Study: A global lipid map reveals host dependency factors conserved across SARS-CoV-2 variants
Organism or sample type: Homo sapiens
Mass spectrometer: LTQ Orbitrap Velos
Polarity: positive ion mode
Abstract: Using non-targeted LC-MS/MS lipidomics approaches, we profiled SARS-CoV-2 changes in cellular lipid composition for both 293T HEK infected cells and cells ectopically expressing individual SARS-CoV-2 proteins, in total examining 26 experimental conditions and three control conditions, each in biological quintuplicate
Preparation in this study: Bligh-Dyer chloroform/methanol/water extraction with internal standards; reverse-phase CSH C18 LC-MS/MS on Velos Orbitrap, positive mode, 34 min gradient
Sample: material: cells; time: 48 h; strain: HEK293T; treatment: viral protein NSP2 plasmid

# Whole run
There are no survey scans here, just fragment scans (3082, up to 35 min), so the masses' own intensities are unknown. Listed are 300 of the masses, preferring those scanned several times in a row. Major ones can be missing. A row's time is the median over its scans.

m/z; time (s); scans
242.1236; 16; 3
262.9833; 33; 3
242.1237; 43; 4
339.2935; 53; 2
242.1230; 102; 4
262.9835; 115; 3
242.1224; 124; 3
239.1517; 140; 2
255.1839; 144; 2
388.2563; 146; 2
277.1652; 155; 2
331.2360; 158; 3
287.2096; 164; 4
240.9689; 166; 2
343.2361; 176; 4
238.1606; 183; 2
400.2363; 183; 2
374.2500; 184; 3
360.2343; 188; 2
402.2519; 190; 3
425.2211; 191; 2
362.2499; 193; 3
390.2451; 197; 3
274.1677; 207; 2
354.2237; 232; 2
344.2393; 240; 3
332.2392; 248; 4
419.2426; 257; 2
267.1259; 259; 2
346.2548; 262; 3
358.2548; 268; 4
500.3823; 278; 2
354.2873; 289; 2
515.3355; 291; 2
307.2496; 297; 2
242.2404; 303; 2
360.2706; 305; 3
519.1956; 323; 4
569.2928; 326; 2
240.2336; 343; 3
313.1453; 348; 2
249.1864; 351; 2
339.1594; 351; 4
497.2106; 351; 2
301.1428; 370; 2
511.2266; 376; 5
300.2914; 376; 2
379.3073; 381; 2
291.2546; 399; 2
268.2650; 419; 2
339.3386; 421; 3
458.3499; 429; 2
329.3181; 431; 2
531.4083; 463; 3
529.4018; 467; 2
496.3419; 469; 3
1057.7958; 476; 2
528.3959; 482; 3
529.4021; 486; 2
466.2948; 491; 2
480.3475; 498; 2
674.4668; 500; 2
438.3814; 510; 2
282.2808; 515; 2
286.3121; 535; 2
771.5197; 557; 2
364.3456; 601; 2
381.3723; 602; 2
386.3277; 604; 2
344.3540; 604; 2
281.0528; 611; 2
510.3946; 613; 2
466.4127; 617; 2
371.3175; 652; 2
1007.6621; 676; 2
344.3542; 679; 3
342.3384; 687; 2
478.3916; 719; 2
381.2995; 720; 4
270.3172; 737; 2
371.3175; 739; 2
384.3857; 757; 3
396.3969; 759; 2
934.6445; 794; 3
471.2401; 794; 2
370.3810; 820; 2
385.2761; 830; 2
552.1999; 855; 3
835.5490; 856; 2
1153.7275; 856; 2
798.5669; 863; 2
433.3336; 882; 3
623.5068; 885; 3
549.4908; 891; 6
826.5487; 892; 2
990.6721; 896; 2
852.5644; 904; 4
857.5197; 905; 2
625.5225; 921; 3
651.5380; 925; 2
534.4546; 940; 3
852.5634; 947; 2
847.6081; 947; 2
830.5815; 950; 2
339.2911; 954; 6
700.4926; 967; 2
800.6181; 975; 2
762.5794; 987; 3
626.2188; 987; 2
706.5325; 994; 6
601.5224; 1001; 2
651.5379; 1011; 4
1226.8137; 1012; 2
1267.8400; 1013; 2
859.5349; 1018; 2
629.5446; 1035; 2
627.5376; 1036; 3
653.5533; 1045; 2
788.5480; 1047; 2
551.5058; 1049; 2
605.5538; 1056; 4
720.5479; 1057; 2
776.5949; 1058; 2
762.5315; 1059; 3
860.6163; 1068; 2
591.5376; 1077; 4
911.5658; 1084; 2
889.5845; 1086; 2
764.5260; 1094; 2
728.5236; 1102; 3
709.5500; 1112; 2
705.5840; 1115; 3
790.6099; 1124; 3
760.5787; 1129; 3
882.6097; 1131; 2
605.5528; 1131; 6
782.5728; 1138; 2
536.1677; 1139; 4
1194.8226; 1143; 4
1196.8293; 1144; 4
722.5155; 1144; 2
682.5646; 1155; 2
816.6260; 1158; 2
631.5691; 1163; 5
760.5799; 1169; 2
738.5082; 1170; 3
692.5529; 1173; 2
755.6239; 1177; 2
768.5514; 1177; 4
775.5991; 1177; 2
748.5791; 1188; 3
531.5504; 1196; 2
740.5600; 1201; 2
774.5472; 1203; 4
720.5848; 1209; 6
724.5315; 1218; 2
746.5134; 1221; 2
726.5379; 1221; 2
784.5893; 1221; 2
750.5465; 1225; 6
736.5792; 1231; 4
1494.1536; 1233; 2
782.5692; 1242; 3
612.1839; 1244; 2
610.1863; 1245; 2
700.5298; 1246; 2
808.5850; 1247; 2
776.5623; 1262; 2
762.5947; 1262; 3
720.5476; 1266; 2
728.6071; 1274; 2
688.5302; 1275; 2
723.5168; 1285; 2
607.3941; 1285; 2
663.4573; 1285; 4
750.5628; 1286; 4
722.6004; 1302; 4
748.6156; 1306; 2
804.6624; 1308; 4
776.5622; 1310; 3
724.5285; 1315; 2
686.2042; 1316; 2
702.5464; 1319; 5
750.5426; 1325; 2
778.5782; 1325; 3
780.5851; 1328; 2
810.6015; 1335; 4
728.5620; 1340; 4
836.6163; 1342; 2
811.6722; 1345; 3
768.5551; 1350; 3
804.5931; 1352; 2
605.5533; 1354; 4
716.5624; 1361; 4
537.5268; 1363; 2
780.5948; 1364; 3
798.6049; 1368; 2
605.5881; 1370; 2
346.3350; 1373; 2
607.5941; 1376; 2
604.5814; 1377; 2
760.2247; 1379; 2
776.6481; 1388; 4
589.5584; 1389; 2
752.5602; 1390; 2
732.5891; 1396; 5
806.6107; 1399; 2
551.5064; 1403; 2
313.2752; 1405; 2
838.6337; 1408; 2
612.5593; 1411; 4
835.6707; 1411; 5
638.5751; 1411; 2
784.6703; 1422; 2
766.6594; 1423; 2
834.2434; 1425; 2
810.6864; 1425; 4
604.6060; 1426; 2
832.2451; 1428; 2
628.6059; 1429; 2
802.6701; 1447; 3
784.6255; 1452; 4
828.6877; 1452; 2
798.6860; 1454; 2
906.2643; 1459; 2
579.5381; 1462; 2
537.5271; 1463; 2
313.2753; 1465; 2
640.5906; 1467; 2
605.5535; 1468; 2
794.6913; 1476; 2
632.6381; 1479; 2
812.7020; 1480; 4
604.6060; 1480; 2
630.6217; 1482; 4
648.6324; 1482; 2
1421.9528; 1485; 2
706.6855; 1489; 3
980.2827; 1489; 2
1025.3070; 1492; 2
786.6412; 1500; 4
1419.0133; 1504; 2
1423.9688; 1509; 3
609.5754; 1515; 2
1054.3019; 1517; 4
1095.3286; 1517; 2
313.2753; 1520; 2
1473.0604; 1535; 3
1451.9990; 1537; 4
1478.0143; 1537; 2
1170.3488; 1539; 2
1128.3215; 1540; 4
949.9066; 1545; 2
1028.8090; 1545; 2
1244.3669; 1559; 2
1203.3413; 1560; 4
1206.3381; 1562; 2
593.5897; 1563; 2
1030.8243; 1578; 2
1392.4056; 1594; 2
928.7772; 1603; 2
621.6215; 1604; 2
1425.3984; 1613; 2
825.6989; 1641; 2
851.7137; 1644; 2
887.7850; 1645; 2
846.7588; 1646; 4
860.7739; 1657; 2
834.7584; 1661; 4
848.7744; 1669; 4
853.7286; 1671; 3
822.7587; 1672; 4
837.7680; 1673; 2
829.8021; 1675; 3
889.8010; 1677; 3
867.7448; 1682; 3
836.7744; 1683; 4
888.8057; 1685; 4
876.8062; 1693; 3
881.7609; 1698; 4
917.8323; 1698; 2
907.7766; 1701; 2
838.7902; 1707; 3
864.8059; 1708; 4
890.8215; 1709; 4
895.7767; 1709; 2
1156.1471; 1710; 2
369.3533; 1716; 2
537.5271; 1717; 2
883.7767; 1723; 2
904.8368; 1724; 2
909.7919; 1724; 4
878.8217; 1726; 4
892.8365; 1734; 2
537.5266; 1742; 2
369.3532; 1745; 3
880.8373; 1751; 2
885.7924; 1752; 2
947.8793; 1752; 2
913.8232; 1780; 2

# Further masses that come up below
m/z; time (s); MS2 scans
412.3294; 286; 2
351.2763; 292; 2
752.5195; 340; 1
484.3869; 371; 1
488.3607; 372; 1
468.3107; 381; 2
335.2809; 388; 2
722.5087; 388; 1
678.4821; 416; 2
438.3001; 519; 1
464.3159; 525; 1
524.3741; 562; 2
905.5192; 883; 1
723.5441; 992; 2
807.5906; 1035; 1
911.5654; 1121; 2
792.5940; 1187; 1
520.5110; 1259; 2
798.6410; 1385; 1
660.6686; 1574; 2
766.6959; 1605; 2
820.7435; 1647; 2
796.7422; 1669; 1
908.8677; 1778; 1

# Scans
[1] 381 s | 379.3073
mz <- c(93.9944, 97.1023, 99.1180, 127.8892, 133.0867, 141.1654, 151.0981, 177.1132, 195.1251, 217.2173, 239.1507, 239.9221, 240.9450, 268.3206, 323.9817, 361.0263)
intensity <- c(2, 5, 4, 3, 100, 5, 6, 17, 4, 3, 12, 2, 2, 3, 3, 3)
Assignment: Tentatively 2-[2-[2-[2-(2-decoxyethoxy)ethoxy]ethoxy]ethoxy]ethanol, CCCCCCCCCCOCCOCCOCCOCCOCCO or a related isomer (C20H42O6, [M+H]+). Class: Organooxygen compounds.
Peak assignments:
- 97.1023 C7H13+
- 99.1180 C7H15+
- 133.0867 C6H13O3+
- 141.1654 C10H21+
- 151.0981 C6H15O4+
- 177.1132 C8H17O4+
- 239.1507 C10H23O6+

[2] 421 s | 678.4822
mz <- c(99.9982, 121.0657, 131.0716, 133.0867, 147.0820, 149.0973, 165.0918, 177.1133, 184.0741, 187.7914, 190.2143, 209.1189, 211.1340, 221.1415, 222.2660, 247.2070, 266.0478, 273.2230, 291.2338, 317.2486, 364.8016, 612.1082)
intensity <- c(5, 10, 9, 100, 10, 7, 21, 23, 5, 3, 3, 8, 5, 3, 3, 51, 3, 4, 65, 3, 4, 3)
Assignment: Tentatively CCCCCCCCCc1ccc(OCCOCCOCCOCCOCCOCCOCCOCCOCCOCCO)cc1 or a related isomer (C35H64O11, [M+NH4]+). Class: Phenol ethers.
Chance of each structure for C35H64O11 [M+NH4]+:
- 0.34 CCCCCCCCCc1ccc(OCCOCCOCCOCCOCCOCCOCCOCCOCCOCCO)cc1
- 0.06 CC(C)CC(C)CC(C)c1ccc(OCCOCCOCCOCCOCCOCCOCCOCCOCCOCCO)cc1
- 0.06 CCC(C)CCC(CC)c1ccc(OCCOCCOCCOCCOCCOCCOCCOCCOCCOCCO)cc1
- 0.04 CCCCCCC(C)(C)c1ccc(OCCOCCOCCOCCOCCOCCOCCOCCOCCOCCO)cc1
- 0.03 CC(C)CCCCCCc1ccc(OCCOCCOCCOCCOCCOCCOCCOCCOCCOCCO)cc1
- 0.47 none of these
Peak assignments:
- 121.0657 C8H9O+
- 131.0716 C6H11O3+
- 133.0867 C6H13O3+
- 147.0820 C10H11O+
- 149.0973 C10H13O+
- 165.0918 C10H13O2+
- 177.1133 C8H17O4+
- 209.1189 C12H17O3+
- 211.1340 C12H19O3+
- 247.2070 C17H27O+
- 291.2338 C19H31O2+

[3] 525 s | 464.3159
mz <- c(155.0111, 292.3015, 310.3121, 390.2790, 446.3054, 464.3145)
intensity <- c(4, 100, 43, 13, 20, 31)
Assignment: Lipid LPE O-18:2 (C23H46NO6P, [M+H]+); chains and positions are not fixed.
Peak assignments:
- 155.0111 C3H8O5P+
- 292.3015 C20H38N+
- 310.3121 C20H40NO+
- 390.2790 C20H41NO4P+
- 446.3054 C23H45NO5P+
- 464.3145 precursor

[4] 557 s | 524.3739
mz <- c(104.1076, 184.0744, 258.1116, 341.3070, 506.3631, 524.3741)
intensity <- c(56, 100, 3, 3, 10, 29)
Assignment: LPC 18:0, C26H54NO7P, [M+H]+; lysophosphatidylcholine by its class-specific fragments. Branching and the place of the chain on the backbone are not determined.
Peak assignments:
- 104.1076 C5H14NO+
- 184.0744 C5H15NO4P+
- 506.3631 C26H53NO6P+
- 524.3741 precursor

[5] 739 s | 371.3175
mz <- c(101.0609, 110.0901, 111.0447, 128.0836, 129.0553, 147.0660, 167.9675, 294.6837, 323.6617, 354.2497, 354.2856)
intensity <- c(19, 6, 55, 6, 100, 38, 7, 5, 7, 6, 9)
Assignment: Likely Di(2-ethylhexyl) adipate, CCCCC(CC)COC(=O)CCCCC(=O)OCC(CC)CCCC (C22H42O4, [M+H]+). Class: Fatty Acyls.
Chance of each structure for C22H42O4 [M+H]+:
- 0.74 Di(2-ethylhexyl) adipate, CCCCC(CC)COC(=O)CCCCC(=O)OCC(CC)CCCC
- 0.07 Dioctyl adipate, CCCCCCCCOC(=O)CCCCC(=O)OCCCCCCCC
- 0.19 none of these
Peak assignments:
- 101.0609 C5H9O2+
- 111.0447 C6H7O2+
- 129.0553 C6H9O3+
- 147.0660 C6H11O4+

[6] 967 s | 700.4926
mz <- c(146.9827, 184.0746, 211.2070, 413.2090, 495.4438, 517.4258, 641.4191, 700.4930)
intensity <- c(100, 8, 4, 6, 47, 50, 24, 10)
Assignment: C36H72NO8P, [M+Na]+: PC 28:0 or an isomer (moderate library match). Only the total of carbons and double bonds is known. Belongs to phosphatidylcholine.
Peak assignments:
- 146.9827 C2H5NaO4P+
- 211.2070 C14H27O+
- 413.2090 C19H35NaO6P+
- 495.4438 C31H59O4+
- 517.4258 C31H58NaO4+
- 700.4930 precursor

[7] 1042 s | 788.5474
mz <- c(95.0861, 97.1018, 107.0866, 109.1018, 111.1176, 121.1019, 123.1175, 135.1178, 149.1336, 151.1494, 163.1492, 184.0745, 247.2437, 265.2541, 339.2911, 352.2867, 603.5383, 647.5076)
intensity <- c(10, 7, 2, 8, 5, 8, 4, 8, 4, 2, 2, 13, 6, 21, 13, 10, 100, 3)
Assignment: Level 3: PS 36:2 | C42H78NO10P | [M+H]+.
Peak assignments:
- 95.0861 C7H11+
- 97.1018 C7H13+
- 109.1018 C8H13+
- 111.1176 C8H15+
- 121.1019 C9H13+
- 135.1178 C10H15+
- 149.1336 C11H17+
- 247.2437 C18H31+
- 265.2541 C18H33O+
- 339.2911 C21H39O3+
- 352.2867 C21H38NO3+
- 603.5383 C39H71O4+

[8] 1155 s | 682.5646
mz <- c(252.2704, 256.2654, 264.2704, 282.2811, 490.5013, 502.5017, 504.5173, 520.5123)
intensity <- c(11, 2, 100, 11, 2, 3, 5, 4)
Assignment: Likely the lipid HexCer 34:1;O2 (C40H77NO8, [M+H-H2O]+).
Peak assignments:
- 252.2704 C17H34N+
- 264.2704 C18H34N+
- 282.2811 C18H36NO+
- 504.5173 C34H66NO+

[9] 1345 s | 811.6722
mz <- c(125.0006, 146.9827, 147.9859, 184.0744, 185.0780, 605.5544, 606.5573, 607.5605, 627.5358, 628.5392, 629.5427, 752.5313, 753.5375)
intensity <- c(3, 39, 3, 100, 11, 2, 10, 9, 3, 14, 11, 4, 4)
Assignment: Lipid SM 42:3;O2 (C47H91N2O6P, [M+H]+); chains and positions are not fixed.
Peak assignments:
- 184.0744 C5H15NO4P+
- 629.5427 C36H74N2O4P+

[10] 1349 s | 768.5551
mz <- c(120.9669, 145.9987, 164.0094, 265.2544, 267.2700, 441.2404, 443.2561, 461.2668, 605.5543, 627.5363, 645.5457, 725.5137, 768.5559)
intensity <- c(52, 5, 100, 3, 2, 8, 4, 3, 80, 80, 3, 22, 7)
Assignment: Lipid PE 36:1 (C41H80NO8P, [M+Na]+); chains and positions are not fixed.
Peak assignments:
- 145.9987 C2H6NNaO3P+
- 164.0094 C2H8NNaO4P+
- 441.2404 C21H39NaO6P+
- 605.5543 C39H73O4+
- 627.5363 C39H72NaO4+
- 725.5137 C39H75NaO8P+
- 768.5559 precursor

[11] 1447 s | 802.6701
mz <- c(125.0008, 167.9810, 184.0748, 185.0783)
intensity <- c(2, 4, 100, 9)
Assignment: Level 3: PC O-38:1 | C46H92NO7P | [M+H]+.
Peak assignments:
- 184.0748 C5H15NO4P+

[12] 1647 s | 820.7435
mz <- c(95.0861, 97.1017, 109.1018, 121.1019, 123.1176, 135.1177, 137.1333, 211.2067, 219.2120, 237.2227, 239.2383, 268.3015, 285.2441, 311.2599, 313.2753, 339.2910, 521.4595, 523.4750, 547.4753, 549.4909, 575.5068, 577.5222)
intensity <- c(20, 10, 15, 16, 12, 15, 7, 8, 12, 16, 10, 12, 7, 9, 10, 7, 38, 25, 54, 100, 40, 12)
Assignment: [M+NH4]+ of TG 48:2, C51H94O6 (rule-based lipid annotation).
Peak assignments:
- 95.0861 C7H11+
- 97.1017 C7H13+
- 109.1018 C8H13+
- 121.1019 C9H13+
- 123.1176 C9H15+
- 135.1177 C10H15+
- 137.1333 C10H17+
- 211.2067 C14H27O+
- 219.2120 C16H27+
- 237.2227 C16H29O+
- 239.2383 C16H31O+
- 268.3015 C18H38N+
- 285.2441 C17H33O3+
- 311.2599 C19H35O3+
- 313.2753 C19H37O3+
- 339.2910 C21H39O3+
- 521.4595 C33H61O4+
- 523.4750 C33H63O4+
- 547.4753 C35H63O4+
- 549.4909 C35H65O4+
- 575.5068 C37H67O4+
- 577.5222 C37H69O4+

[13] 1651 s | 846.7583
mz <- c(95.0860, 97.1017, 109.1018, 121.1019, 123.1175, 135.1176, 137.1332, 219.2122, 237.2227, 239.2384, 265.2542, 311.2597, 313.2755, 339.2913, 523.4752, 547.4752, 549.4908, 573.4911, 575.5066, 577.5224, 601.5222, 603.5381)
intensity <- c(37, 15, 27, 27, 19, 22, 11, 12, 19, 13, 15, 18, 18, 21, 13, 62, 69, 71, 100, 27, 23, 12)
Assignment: Level 3: TG 50:3 | C53H96O6 | [M+NH4]+.
Peak assignments:
- 95.0860 C7H11+
- 97.1017 C7H13+
- 109.1018 C8H13+
- 121.1019 C9H13+
- 123.1175 C9H15+
- 135.1176 C10H15+
- 137.1332 C10H17+
- 219.2122 C16H27+
- 237.2227 C16H29O+
- 239.2384 C16H31O+
- 265.2542 C18H33O+
- 311.2597 C19H35O3+
- 313.2755 C19H37O3+
- 339.2913 C21H39O3+
- 523.4752 C33H63O4+
- 547.4752 C35H63O4+
- 549.4908 C35H65O4+
- 573.4911 C37H65O4+
- 575.5066 C37H67O4+
- 577.5224 C37H69O4+
- 601.5222 C39H69O4+
- 603.5381 C39H71O4+

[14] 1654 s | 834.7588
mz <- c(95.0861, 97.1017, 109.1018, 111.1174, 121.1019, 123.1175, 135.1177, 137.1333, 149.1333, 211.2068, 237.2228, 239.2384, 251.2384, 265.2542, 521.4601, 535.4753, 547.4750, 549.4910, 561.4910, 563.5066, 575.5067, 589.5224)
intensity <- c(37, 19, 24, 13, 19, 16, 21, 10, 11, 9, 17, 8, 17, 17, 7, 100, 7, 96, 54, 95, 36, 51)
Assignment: triacylglycerol; TG 49:2; C52H96O6; [M+NH4]+.
Peak assignments:
- 95.0861 C7H11+
- 97.1017 C7H13+
- 109.1018 C8H13+
- 111.1174 C8H15+
- 121.1019 C9H13+
- 123.1175 C9H15+
- 135.1177 C10H15+
- 137.1333 C10H17+
- 149.1333 C11H17+
- 211.2068 C14H27O+
- 237.2228 C16H29O+
- 239.2384 C16H31O+
- 251.2384 C17H31O+
- 265.2542 C18H33O+
- 521.4601 C33H61O4+
- 535.4753 C34H63O4+
- 547.4750 C35H63O4+
- 549.4910 C35H65O4+
- 561.4910 C36H65O4+
- 563.5066 C36H67O4+
- 575.5067 C37H67O4+
- 589.5224 C38H69O4+

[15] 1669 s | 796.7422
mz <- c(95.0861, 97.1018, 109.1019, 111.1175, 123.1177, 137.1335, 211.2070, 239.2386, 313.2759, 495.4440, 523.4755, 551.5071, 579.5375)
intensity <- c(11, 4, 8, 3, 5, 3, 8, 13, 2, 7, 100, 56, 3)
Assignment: [M+NH4]+ of TG 46:0, C49H94O6 (rule-based lipid annotation).
Peak assignments:
- 95.0861 C7H11+
- 97.1018 C7H13+
- 109.1019 C8H13+
- 123.1177 C9H15+
- 211.2070 C14H27O+
- 239.2386 C16H31O+
- 495.4440 C31H59O4+
- 523.4755 C33H63O4+
- 551.5071 C35H67O4+

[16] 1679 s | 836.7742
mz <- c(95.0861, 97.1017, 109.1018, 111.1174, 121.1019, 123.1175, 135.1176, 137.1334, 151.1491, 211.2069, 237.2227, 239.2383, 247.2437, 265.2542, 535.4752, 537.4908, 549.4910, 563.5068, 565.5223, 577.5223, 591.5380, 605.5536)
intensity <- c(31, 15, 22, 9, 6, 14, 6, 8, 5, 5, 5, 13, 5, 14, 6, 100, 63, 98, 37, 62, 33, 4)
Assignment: Lipid: TG 49:1 (C52H98O6, [M+NH4]+).
Peak assignments:
- 95.0861 C7H11+
- 97.1017 C7H13+
- 109.1018 C8H13+
- 111.1174 C8H15+
- 121.1019 C9H13+
- 123.1175 C9H15+
- 135.1176 C10H15+
- 137.1334 C10H17+
- 151.1491 C11H19+
- 211.2069 C14H27O+
- 237.2227 C16H29O+
- 239.2383 C16H31O+
- 247.2437 C18H31+
- 265.2542 C18H33O+
- 535.4752 C34H63O4+
- 537.4908 C34H65O4+
- 549.4910 C35H65O4+
- 563.5068 C36H67O4+
- 565.5223 C36H69O4+
- 577.5223 C37H69O4+
- 591.5380 C38H71O4+

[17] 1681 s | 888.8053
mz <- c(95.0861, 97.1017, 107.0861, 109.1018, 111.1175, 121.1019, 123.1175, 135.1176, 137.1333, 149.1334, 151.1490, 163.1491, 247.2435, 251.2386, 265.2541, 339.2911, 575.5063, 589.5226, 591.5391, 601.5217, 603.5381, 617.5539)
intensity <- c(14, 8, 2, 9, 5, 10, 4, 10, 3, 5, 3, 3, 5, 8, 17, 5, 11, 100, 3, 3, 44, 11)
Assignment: Lipid: TG 53:3 (C56H102O6, [M+NH4]+).
Peak assignments:
- 95.0861 C7H11+
- 97.1017 C7H13+
- 109.1018 C8H13+
- 111.1175 C8H15+
- 121.1019 C9H13+
- 123.1175 C9H15+
- 135.1176 C10H15+
- 149.1334 C11H17+
- 247.2435 C18H31+
- 251.2386 C17H31O+
- 265.2541 C18H33O+
- 339.2911 C21H39O3+
- 575.5063 C37H67O4+
- 589.5226 C38H69O4+
- 603.5381 C39H71O4+
- 617.5539 C40H73O4+

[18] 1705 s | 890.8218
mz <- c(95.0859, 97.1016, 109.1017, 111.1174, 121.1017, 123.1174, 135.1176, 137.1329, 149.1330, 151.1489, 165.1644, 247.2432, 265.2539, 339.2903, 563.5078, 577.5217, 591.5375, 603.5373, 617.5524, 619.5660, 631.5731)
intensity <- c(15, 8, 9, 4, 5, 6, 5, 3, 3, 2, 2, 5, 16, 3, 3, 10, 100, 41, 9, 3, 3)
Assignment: Level 3: TG 53:2 | C56H104O6 | [M+NH4]+.
Peak assignments:
- 95.0859 C7H11+
- 97.1016 C7H13+
- 109.1017 C8H13+
- 121.1017 C9H13+
- 123.1174 C9H15+
- 135.1176 C10H15+
- 247.2432 C18H31+
- 265.2539 C18H33O+
- 577.5217 C37H69O4+
- 591.5375 C38H71O4+
- 603.5373 C39H71O4+
- 617.5524 C40H73O4+

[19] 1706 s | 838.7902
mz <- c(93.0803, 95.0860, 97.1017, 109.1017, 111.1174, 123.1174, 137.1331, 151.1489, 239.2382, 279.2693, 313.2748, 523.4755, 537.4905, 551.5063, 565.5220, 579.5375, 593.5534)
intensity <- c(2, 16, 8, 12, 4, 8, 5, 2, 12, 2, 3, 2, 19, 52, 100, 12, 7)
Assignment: Level 3: TG 49:0 | C52H100O6 | [M+NH4]+.
Peak assignments:
- 95.0860 C7H11+
- 97.1017 C7H13+
- 109.1017 C8H13+
- 123.1174 C9H15+
- 137.1331 C10H17+
- 239.2382 C16H31O+
- 537.4905 C34H65O4+
- 551.5063 C35H67O4+
- 565.5220 C36H69O4+
- 579.5375 C37H71O4+
- 593.5534 C38H73O4+

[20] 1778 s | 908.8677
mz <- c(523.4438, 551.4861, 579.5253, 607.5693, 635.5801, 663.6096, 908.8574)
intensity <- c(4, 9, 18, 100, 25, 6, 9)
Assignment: Lipid: TG 54:0 (C57H110O6, [M+NH4]+). Sum composition; the individual chains are not resolved.
Peak assignments:
- 607.5693 C39H75O4+

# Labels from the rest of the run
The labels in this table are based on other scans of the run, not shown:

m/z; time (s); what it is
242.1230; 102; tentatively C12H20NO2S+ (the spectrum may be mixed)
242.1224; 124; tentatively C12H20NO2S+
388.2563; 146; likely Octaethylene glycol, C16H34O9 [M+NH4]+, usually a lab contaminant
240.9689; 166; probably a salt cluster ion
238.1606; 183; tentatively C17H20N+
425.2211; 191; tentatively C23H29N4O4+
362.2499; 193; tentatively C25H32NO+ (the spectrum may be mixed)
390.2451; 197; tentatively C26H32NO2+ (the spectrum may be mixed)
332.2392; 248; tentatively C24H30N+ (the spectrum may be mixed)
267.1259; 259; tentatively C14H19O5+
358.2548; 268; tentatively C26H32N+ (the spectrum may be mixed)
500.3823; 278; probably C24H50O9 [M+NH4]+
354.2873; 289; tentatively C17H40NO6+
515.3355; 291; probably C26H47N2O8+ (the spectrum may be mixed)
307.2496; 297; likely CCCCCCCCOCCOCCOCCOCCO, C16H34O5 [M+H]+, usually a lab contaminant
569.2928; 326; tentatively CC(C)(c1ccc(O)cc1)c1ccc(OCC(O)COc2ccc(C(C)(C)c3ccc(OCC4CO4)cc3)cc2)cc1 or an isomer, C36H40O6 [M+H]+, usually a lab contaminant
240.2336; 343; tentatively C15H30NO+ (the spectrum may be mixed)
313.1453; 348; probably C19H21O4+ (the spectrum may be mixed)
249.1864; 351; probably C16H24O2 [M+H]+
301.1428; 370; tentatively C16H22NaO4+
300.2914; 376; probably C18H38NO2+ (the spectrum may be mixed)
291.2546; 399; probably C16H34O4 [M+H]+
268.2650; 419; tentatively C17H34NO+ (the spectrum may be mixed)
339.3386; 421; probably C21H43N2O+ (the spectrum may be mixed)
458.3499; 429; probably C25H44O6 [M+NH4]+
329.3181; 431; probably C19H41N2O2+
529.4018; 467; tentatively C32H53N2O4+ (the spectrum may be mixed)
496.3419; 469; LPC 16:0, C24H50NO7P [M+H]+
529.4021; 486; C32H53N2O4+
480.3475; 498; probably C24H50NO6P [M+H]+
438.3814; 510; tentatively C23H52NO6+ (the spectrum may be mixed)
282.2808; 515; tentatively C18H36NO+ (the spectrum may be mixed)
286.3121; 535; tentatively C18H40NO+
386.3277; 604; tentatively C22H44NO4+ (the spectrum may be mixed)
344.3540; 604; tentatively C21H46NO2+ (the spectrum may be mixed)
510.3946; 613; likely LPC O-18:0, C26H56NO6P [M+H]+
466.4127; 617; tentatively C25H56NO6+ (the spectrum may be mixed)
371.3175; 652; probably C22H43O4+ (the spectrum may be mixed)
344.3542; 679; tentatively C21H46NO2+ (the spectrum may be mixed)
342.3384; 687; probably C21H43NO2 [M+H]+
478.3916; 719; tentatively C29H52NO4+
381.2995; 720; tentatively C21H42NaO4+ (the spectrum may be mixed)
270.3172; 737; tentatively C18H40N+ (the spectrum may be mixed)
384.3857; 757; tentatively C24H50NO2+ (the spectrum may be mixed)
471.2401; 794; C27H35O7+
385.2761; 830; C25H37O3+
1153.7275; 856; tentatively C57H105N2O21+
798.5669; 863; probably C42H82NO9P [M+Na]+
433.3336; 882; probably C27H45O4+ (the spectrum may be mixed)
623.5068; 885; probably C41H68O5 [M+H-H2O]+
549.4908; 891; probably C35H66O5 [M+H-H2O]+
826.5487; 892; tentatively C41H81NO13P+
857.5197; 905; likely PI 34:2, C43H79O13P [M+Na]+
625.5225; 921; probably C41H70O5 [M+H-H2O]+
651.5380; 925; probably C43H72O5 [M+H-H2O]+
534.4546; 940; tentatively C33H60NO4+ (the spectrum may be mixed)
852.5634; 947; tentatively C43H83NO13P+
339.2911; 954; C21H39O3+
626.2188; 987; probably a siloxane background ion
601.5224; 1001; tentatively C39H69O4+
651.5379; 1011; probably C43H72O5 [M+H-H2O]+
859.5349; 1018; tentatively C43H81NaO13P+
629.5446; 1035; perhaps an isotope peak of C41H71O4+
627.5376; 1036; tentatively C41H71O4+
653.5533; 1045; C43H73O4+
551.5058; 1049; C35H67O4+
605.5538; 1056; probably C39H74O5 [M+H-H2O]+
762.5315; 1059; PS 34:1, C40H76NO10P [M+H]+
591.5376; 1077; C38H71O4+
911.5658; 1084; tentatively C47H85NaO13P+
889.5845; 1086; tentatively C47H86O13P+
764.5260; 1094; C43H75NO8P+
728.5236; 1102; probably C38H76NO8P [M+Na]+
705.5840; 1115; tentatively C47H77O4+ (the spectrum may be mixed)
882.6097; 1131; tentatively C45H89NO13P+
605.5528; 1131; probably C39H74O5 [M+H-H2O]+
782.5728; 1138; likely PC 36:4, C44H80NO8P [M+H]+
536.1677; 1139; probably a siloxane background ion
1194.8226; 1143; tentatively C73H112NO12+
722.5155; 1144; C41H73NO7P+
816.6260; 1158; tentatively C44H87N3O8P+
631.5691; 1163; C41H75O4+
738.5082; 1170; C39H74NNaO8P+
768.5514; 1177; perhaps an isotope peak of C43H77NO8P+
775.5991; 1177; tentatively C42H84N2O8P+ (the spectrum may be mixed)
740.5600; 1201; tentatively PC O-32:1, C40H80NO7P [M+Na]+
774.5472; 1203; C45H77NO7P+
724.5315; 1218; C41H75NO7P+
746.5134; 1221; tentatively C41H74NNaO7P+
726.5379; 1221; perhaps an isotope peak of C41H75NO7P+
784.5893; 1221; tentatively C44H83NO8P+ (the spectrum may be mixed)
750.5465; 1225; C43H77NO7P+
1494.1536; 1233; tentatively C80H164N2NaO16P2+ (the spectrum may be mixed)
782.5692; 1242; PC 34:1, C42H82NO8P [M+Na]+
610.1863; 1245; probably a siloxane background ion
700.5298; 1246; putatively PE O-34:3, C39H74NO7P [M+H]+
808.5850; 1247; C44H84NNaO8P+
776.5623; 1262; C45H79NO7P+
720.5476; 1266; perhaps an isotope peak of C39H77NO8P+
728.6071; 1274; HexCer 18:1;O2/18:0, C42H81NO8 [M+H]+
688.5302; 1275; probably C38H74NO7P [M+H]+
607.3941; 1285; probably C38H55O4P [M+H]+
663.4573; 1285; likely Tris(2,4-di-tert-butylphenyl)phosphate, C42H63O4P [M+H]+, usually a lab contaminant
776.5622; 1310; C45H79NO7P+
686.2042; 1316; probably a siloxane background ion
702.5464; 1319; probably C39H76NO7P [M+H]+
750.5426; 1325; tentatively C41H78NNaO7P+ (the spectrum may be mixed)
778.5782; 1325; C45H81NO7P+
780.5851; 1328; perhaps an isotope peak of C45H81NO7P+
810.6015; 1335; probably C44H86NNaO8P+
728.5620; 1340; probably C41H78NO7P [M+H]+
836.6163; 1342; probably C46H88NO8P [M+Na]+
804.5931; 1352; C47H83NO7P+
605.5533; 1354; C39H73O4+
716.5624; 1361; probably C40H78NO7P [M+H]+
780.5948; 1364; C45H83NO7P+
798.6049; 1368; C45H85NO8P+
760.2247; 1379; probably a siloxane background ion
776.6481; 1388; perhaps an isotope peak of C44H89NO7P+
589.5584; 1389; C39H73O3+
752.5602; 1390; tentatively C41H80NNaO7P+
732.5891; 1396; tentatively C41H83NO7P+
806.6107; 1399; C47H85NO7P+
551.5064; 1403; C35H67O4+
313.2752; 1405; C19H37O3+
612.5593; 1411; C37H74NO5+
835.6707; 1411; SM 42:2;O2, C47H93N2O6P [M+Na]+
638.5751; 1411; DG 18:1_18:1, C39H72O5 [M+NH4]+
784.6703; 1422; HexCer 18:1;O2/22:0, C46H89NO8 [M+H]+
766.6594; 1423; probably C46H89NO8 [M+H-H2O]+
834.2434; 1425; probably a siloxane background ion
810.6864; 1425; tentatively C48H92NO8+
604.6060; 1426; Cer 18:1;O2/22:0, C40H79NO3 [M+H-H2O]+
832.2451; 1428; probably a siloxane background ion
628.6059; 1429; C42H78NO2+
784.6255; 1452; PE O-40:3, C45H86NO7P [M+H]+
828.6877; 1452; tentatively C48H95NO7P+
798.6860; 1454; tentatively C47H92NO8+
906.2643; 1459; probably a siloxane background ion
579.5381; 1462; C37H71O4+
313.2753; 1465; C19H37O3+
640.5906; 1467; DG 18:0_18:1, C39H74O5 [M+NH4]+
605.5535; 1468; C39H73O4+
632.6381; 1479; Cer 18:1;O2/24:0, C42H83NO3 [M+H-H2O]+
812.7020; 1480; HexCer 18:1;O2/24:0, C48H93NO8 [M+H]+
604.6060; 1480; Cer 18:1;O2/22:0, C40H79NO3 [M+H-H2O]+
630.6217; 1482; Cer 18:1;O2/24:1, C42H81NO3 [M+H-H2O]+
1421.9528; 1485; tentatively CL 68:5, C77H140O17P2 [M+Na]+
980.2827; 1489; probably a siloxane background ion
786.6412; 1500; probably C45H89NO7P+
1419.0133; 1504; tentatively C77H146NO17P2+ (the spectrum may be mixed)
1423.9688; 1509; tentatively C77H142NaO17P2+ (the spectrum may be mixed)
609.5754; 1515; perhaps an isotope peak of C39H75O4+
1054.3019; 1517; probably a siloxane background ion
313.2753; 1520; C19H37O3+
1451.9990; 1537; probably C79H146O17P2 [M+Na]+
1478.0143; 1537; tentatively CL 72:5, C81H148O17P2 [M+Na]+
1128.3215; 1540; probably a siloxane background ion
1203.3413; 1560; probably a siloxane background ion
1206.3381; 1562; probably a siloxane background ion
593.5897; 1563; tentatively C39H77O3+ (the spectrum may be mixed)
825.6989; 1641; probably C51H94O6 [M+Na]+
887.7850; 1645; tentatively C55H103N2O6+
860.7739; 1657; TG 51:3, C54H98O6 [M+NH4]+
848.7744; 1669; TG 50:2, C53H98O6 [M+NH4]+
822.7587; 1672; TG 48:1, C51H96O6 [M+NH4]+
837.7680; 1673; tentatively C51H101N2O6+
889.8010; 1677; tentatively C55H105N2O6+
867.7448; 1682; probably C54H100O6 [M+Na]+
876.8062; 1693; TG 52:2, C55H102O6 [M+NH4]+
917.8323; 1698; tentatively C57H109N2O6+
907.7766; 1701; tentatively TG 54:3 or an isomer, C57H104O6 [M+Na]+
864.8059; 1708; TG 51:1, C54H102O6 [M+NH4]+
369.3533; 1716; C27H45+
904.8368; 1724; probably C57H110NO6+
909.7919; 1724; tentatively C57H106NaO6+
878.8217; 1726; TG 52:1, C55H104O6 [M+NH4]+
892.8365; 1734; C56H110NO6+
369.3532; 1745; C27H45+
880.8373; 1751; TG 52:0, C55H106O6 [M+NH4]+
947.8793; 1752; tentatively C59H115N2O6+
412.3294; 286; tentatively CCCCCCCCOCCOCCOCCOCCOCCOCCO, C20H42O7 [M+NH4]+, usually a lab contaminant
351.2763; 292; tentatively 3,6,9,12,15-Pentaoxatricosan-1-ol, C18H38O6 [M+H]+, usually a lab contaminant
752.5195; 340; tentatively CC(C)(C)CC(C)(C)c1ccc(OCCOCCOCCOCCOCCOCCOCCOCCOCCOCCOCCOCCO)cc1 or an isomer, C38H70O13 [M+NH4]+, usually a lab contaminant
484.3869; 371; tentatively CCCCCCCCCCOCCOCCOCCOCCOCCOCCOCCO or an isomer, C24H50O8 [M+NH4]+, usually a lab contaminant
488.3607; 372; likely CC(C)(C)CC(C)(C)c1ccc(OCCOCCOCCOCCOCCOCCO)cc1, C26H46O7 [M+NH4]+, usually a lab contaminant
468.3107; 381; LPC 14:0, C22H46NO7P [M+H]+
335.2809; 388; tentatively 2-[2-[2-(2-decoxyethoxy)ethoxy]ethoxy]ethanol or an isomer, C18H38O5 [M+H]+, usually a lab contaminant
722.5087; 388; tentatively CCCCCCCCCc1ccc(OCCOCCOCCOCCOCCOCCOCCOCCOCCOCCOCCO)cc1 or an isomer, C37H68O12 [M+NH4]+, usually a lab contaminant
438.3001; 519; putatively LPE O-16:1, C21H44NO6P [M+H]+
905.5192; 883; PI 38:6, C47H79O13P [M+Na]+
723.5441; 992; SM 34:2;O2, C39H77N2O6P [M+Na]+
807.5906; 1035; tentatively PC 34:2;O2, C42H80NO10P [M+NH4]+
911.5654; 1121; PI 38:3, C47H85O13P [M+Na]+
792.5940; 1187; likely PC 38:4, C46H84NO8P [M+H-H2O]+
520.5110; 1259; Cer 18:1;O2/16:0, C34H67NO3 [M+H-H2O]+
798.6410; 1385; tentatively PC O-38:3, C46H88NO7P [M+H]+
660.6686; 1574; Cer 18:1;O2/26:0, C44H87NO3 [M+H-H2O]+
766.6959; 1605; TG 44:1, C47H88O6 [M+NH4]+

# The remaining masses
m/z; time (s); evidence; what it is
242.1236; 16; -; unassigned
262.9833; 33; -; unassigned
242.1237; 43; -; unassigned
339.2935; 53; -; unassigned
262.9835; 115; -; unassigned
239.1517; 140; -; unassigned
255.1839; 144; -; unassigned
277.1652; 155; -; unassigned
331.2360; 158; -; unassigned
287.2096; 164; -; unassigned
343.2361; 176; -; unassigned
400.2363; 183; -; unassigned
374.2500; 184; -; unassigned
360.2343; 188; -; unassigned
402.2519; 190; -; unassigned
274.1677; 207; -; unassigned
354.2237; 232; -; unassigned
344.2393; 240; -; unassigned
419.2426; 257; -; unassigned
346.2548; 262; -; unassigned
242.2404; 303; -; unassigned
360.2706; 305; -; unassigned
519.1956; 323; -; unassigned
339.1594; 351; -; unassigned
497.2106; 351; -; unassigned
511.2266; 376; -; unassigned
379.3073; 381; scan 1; tentatively 2-[2-[2-[2-(2-decoxyethoxy)ethoxy]ethoxy]ethoxy]ethanol or an isomer, C20H42O6 [M+H]+, usually a lab contaminant
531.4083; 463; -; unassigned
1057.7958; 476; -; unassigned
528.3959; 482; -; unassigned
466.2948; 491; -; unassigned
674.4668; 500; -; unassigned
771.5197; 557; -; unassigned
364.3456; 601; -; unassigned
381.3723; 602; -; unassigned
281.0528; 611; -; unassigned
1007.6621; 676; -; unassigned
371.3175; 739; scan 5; likely Di(2-ethylhexyl) adipate, C22H42O4 [M+H]+, usually a lab contaminant
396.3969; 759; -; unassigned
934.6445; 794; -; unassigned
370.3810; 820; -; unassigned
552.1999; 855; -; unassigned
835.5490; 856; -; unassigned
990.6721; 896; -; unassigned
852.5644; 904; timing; probably [M+NH4]+ of the molecule that gives 857.5197 (likely PI 34:2)
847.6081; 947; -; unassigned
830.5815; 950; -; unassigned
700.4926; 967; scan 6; tentatively PC 28:0 or an isomer, C36H72NO8P [M+Na]+
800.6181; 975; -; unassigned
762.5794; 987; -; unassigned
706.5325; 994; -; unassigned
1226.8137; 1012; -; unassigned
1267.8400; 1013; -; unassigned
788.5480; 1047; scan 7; PS 36:2, C42H78NO10P [M+H]+
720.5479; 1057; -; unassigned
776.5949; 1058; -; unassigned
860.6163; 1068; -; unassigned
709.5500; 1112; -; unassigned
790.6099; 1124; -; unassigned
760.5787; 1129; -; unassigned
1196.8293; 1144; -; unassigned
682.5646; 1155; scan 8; likely HexCer 34:1;O2, C40H77NO8 [M+H-H2O]+
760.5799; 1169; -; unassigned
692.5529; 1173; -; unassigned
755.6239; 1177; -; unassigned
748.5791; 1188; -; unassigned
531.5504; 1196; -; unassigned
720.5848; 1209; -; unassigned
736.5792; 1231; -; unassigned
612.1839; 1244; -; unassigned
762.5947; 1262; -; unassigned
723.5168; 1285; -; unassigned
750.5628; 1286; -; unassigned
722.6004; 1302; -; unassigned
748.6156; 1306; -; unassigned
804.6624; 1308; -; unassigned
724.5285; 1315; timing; probably [M+Na]+ of the molecule that gives 702.5464 (C39H76NO7P)
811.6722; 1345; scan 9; SM 42:3;O2, C47H91N2O6P [M+H]+
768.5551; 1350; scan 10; PE 36:1, C41H80NO8P [M+Na]+
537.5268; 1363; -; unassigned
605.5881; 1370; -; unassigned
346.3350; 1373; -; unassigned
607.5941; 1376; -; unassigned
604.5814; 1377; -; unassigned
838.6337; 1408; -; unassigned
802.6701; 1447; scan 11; PC O-38:1, C46H92NO7P [M+H]+
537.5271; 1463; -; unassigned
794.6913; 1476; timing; probably [M+H-H2O]+ of the molecule that gives 812.7020 (HexCer 18:1;O2/24:0)
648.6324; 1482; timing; probably [M+H]+ of the molecule that gives 630.6217 (Cer 18:1;O2/24:1)
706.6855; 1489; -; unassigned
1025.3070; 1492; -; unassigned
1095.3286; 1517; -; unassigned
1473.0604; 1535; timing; probably [M+NH4]+ of the molecule that gives 1478.0143 (tentatively CL 72:5)
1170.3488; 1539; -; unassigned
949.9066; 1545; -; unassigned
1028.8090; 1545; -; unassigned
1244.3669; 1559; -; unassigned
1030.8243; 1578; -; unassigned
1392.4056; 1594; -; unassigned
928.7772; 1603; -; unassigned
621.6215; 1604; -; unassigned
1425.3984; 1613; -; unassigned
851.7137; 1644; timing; probably [M+Na]+ of the molecule that gives 846.7588 (TG 50:3)
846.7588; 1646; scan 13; TG 50:3, C53H96O6 [M+NH4]+
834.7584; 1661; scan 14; TG 49:2, C52H96O6 [M+NH4]+
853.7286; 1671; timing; probably [M+Na]+ of the molecule that gives 848.7744 (TG 50:2)
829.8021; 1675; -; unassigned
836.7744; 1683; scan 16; TG 49:1, C52H98O6 [M+NH4]+
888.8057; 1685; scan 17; TG 53:3, C56H102O6 [M+NH4]+
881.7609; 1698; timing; probably [M+Na]+ of the molecule that gives 876.8062 (TG 52:2)
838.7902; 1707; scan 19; TG 49:0, C52H100O6 [M+NH4]+
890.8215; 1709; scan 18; TG 53:2, C56H104O6 [M+NH4]+
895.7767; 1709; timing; probably [M+Na]+ of the molecule that gives 890.8215 (TG 53:2)
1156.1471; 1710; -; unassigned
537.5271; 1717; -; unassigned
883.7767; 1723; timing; probably [M+Na]+ of the molecule that gives 878.8217 (TG 52:1)
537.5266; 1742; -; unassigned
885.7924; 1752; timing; probably [M+Na]+ of the molecule that gives 880.8373 (TG 52:0)
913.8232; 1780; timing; probably [M+Na]+ of the molecule that gives 908.8677 (TG 54:0)
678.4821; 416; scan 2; tentatively CCCCCCCCCc1ccc(OCCOCCOCCOCCOCCOCCOCCOCCOCCOCCO)cc1 or an isomer, C35H64O11 [M+NH4]+, usually a lab contaminant
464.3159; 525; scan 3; LPE O-18:2, C23H46NO6P [M+H]+
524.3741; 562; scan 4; LPC 18:0, C26H54NO7P [M+H]+
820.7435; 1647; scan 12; TG 48:2, C51H94O6 [M+NH4]+
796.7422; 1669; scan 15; TG 46:0, C49H94O6 [M+NH4]+
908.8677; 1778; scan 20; TG 54:0, C57H110O6 [M+NH4]+

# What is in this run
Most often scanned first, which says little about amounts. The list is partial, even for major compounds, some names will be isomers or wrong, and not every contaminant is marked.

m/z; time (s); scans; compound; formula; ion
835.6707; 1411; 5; SM 42:2;O2; C47H93N2O6P; [M+Na]+
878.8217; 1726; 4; TG 52:1; C55H104O6; [M+NH4]+
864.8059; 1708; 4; TG 51:1; C54H102O6; [M+NH4]+
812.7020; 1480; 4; HexCer 18:1;O2/24:0; C48H93NO8; [M+H]+
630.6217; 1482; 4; Cer 18:1;O2/24:1; C42H81NO3; [M+H-H2O]+
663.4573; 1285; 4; likely Tris(2,4-di-tert-butylphenyl)phosphate, usually a lab contaminant; C42H63O4P; [M+H]+
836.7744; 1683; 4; TG 49:1; C52H98O6; [M+NH4]+
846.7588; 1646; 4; TG 50:3; C53H96O6; [M+NH4]+
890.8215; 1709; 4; TG 53:2; C56H104O6; [M+NH4]+
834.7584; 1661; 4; TG 49:2; C52H96O6; [M+NH4]+
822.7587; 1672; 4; TG 48:1; C51H96O6; [M+NH4]+
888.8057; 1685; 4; TG 53:3; C56H102O6; [M+NH4]+
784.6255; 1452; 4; PE O-40:3; C45H86NO7P; [M+H]+
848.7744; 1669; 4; TG 50:2; C53H98O6; [M+NH4]+
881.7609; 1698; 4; TG 52:2; C55H102O6; probably [M+Na]+
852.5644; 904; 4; likely PI 34:2; C43H79O13P; probably [M+NH4]+
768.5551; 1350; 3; PE 36:1; C41H80NO8P; [M+Na]+
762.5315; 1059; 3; PS 34:1; C40H76NO10P; [M+H]+
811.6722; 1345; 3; SM 42:3;O2; C47H91N2O6P; [M+H]+
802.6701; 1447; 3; PC O-38:1; C46H92NO7P; [M+H]+
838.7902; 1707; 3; TG 49:0; C52H100O6; [M+NH4]+
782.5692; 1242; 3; PC 34:1; C42H82NO8P; [M+Na]+
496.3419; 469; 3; LPC 16:0; C24H50NO7P; [M+H]+
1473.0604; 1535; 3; tentatively CL 72:5; C81H148O17P2; probably [M+NH4]+
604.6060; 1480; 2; Cer 18:1;O2/22:0; C40H79NO3; [M+H-H2O]+
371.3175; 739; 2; likely Di(2-ethylhexyl) adipate, usually a lab contaminant; C22H42O4; [M+H]+
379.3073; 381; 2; tentatively 2-[2-[2-[2-(2-decoxyethoxy)ethoxy]ethoxy]ethoxy]ethanol or an isomer, usually a lab contaminant; C20H42O6; [M+H]+
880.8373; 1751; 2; TG 52:0; C55H106O6; [M+NH4]+
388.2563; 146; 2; likely Octaethylene glycol, usually a lab contaminant; C16H34O9; [M+NH4]+
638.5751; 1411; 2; DG 18:1_18:1; C39H72O5; [M+NH4]+
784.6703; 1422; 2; HexCer 18:1;O2/22:0; C46H89NO8; [M+H]+
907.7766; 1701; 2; tentatively TG 54:3 or an isomer; C57H104O6; [M+Na]+
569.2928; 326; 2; tentatively CC(C)(c1ccc(O)cc1)c1ccc(OCC(O)COc2ccc(C(C)(C)c3ccc(OCC4CO4)cc3)cc2)cc1 or an isomer, usually a lab contaminant; C36H40O6; [M+H]+
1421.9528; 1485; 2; tentatively CL 68:5; C77H140O17P2; [M+Na]+
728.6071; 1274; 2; HexCer 18:1;O2/18:0; C42H81NO8; [M+H]+
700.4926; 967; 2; tentatively PC 28:0 or an isomer; C36H72NO8P; [M+Na]+
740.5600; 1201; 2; tentatively PC O-32:1; C40H80NO7P; [M+Na]+
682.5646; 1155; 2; likely HexCer 34:1;O2; C40H77NO8; [M+H-H2O]+
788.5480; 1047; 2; PS 36:2; C42H78NO10P; [M+H]+
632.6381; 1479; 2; Cer 18:1;O2/24:0; C42H83NO3; [M+H-H2O]+
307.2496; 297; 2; likely CCCCCCCCOCCOCCOCCOCCO, usually a lab contaminant; C16H34O5; [M+H]+
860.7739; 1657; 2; TG 51:3; C54H98O6; [M+NH4]+
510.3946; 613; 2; likely LPC O-18:0; C26H56NO6P; [M+H]+
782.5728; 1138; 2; likely PC 36:4; C44H80NO8P; [M+H]+
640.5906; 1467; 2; DG 18:0_18:1; C39H74O5; [M+NH4]+
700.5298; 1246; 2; putatively PE O-34:3; C39H74NO7P; [M+H]+
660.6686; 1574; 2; Cer 18:1;O2/26:0; C44H87NO3; [M+H-H2O]+
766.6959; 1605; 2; TG 44:1; C47H88O6; [M+NH4]+
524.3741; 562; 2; LPC 18:0; C26H54NO7P; [M+H]+
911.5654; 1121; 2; PI 38:3; C47H85O13P; [M+Na]+
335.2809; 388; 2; tentatively 2-[2-[2-(2-decoxyethoxy)ethoxy]ethoxy]ethanol or an isomer, usually a lab contaminant; C18H38O5; [M+H]+
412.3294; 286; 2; tentatively CCCCCCCCOCCOCCOCCOCCOCCOCCO, usually a lab contaminant; C20H42O7; [M+NH4]+
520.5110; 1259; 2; Cer 18:1;O2/16:0; C34H67NO3; [M+H-H2O]+
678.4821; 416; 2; tentatively CCCCCCCCCc1ccc(OCCOCCOCCOCCOCCOCCOCCOCCOCCOCCO)cc1 or an isomer, usually a lab contaminant; C35H64O11; [M+NH4]+
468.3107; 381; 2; LPC 14:0; C22H46NO7P; [M+H]+
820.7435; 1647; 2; TG 48:2; C51H94O6; [M+NH4]+
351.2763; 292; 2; tentatively 3,6,9,12,15-Pentaoxatricosan-1-ol, usually a lab contaminant; C18H38O6; [M+H]+
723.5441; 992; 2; SM 34:2;O2; C39H77N2O6P; [M+Na]+
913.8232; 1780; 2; TG 54:0; C57H110O6; probably [M+Na]+
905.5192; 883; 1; PI 38:6; C47H79O13P; [M+Na]+
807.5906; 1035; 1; tentatively PC 34:2;O2; C42H80NO10P; [M+NH4]+
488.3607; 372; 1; likely CC(C)(C)CC(C)(C)c1ccc(OCCOCCOCCOCCOCCOCCO)cc1, usually a lab contaminant; C26H46O7; [M+NH4]+
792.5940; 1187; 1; likely PC 38:4; C46H84NO8P; [M+H-H2O]+
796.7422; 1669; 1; TG 46:0; C49H94O6; [M+NH4]+
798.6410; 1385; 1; tentatively PC O-38:3; C46H88NO7P; [M+H]+
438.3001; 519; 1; putatively LPE O-16:1; C21H44NO6P; [M+H]+
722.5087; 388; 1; tentatively CCCCCCCCCc1ccc(OCCOCCOCCOCCOCCOCCOCCOCCOCCOCCOCCO)cc1 or an isomer, usually a lab contaminant; C37H68O12; [M+NH4]+
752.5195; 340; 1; tentatively CC(C)(C)CC(C)(C)c1ccc(OCCOCCOCCOCCOCCOCCOCCOCCOCCOCCOCCOCCO)cc1 or an isomer, usually a lab contaminant; C38H70O13; [M+NH4]+
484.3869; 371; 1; tentatively CCCCCCCCCCOCCOCCOCCOCCOCCOCCOCCO or an isomer, usually a lab contaminant; C24H50O8; [M+NH4]+
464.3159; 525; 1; LPE O-18:2; C23H46NO6P; [M+H]+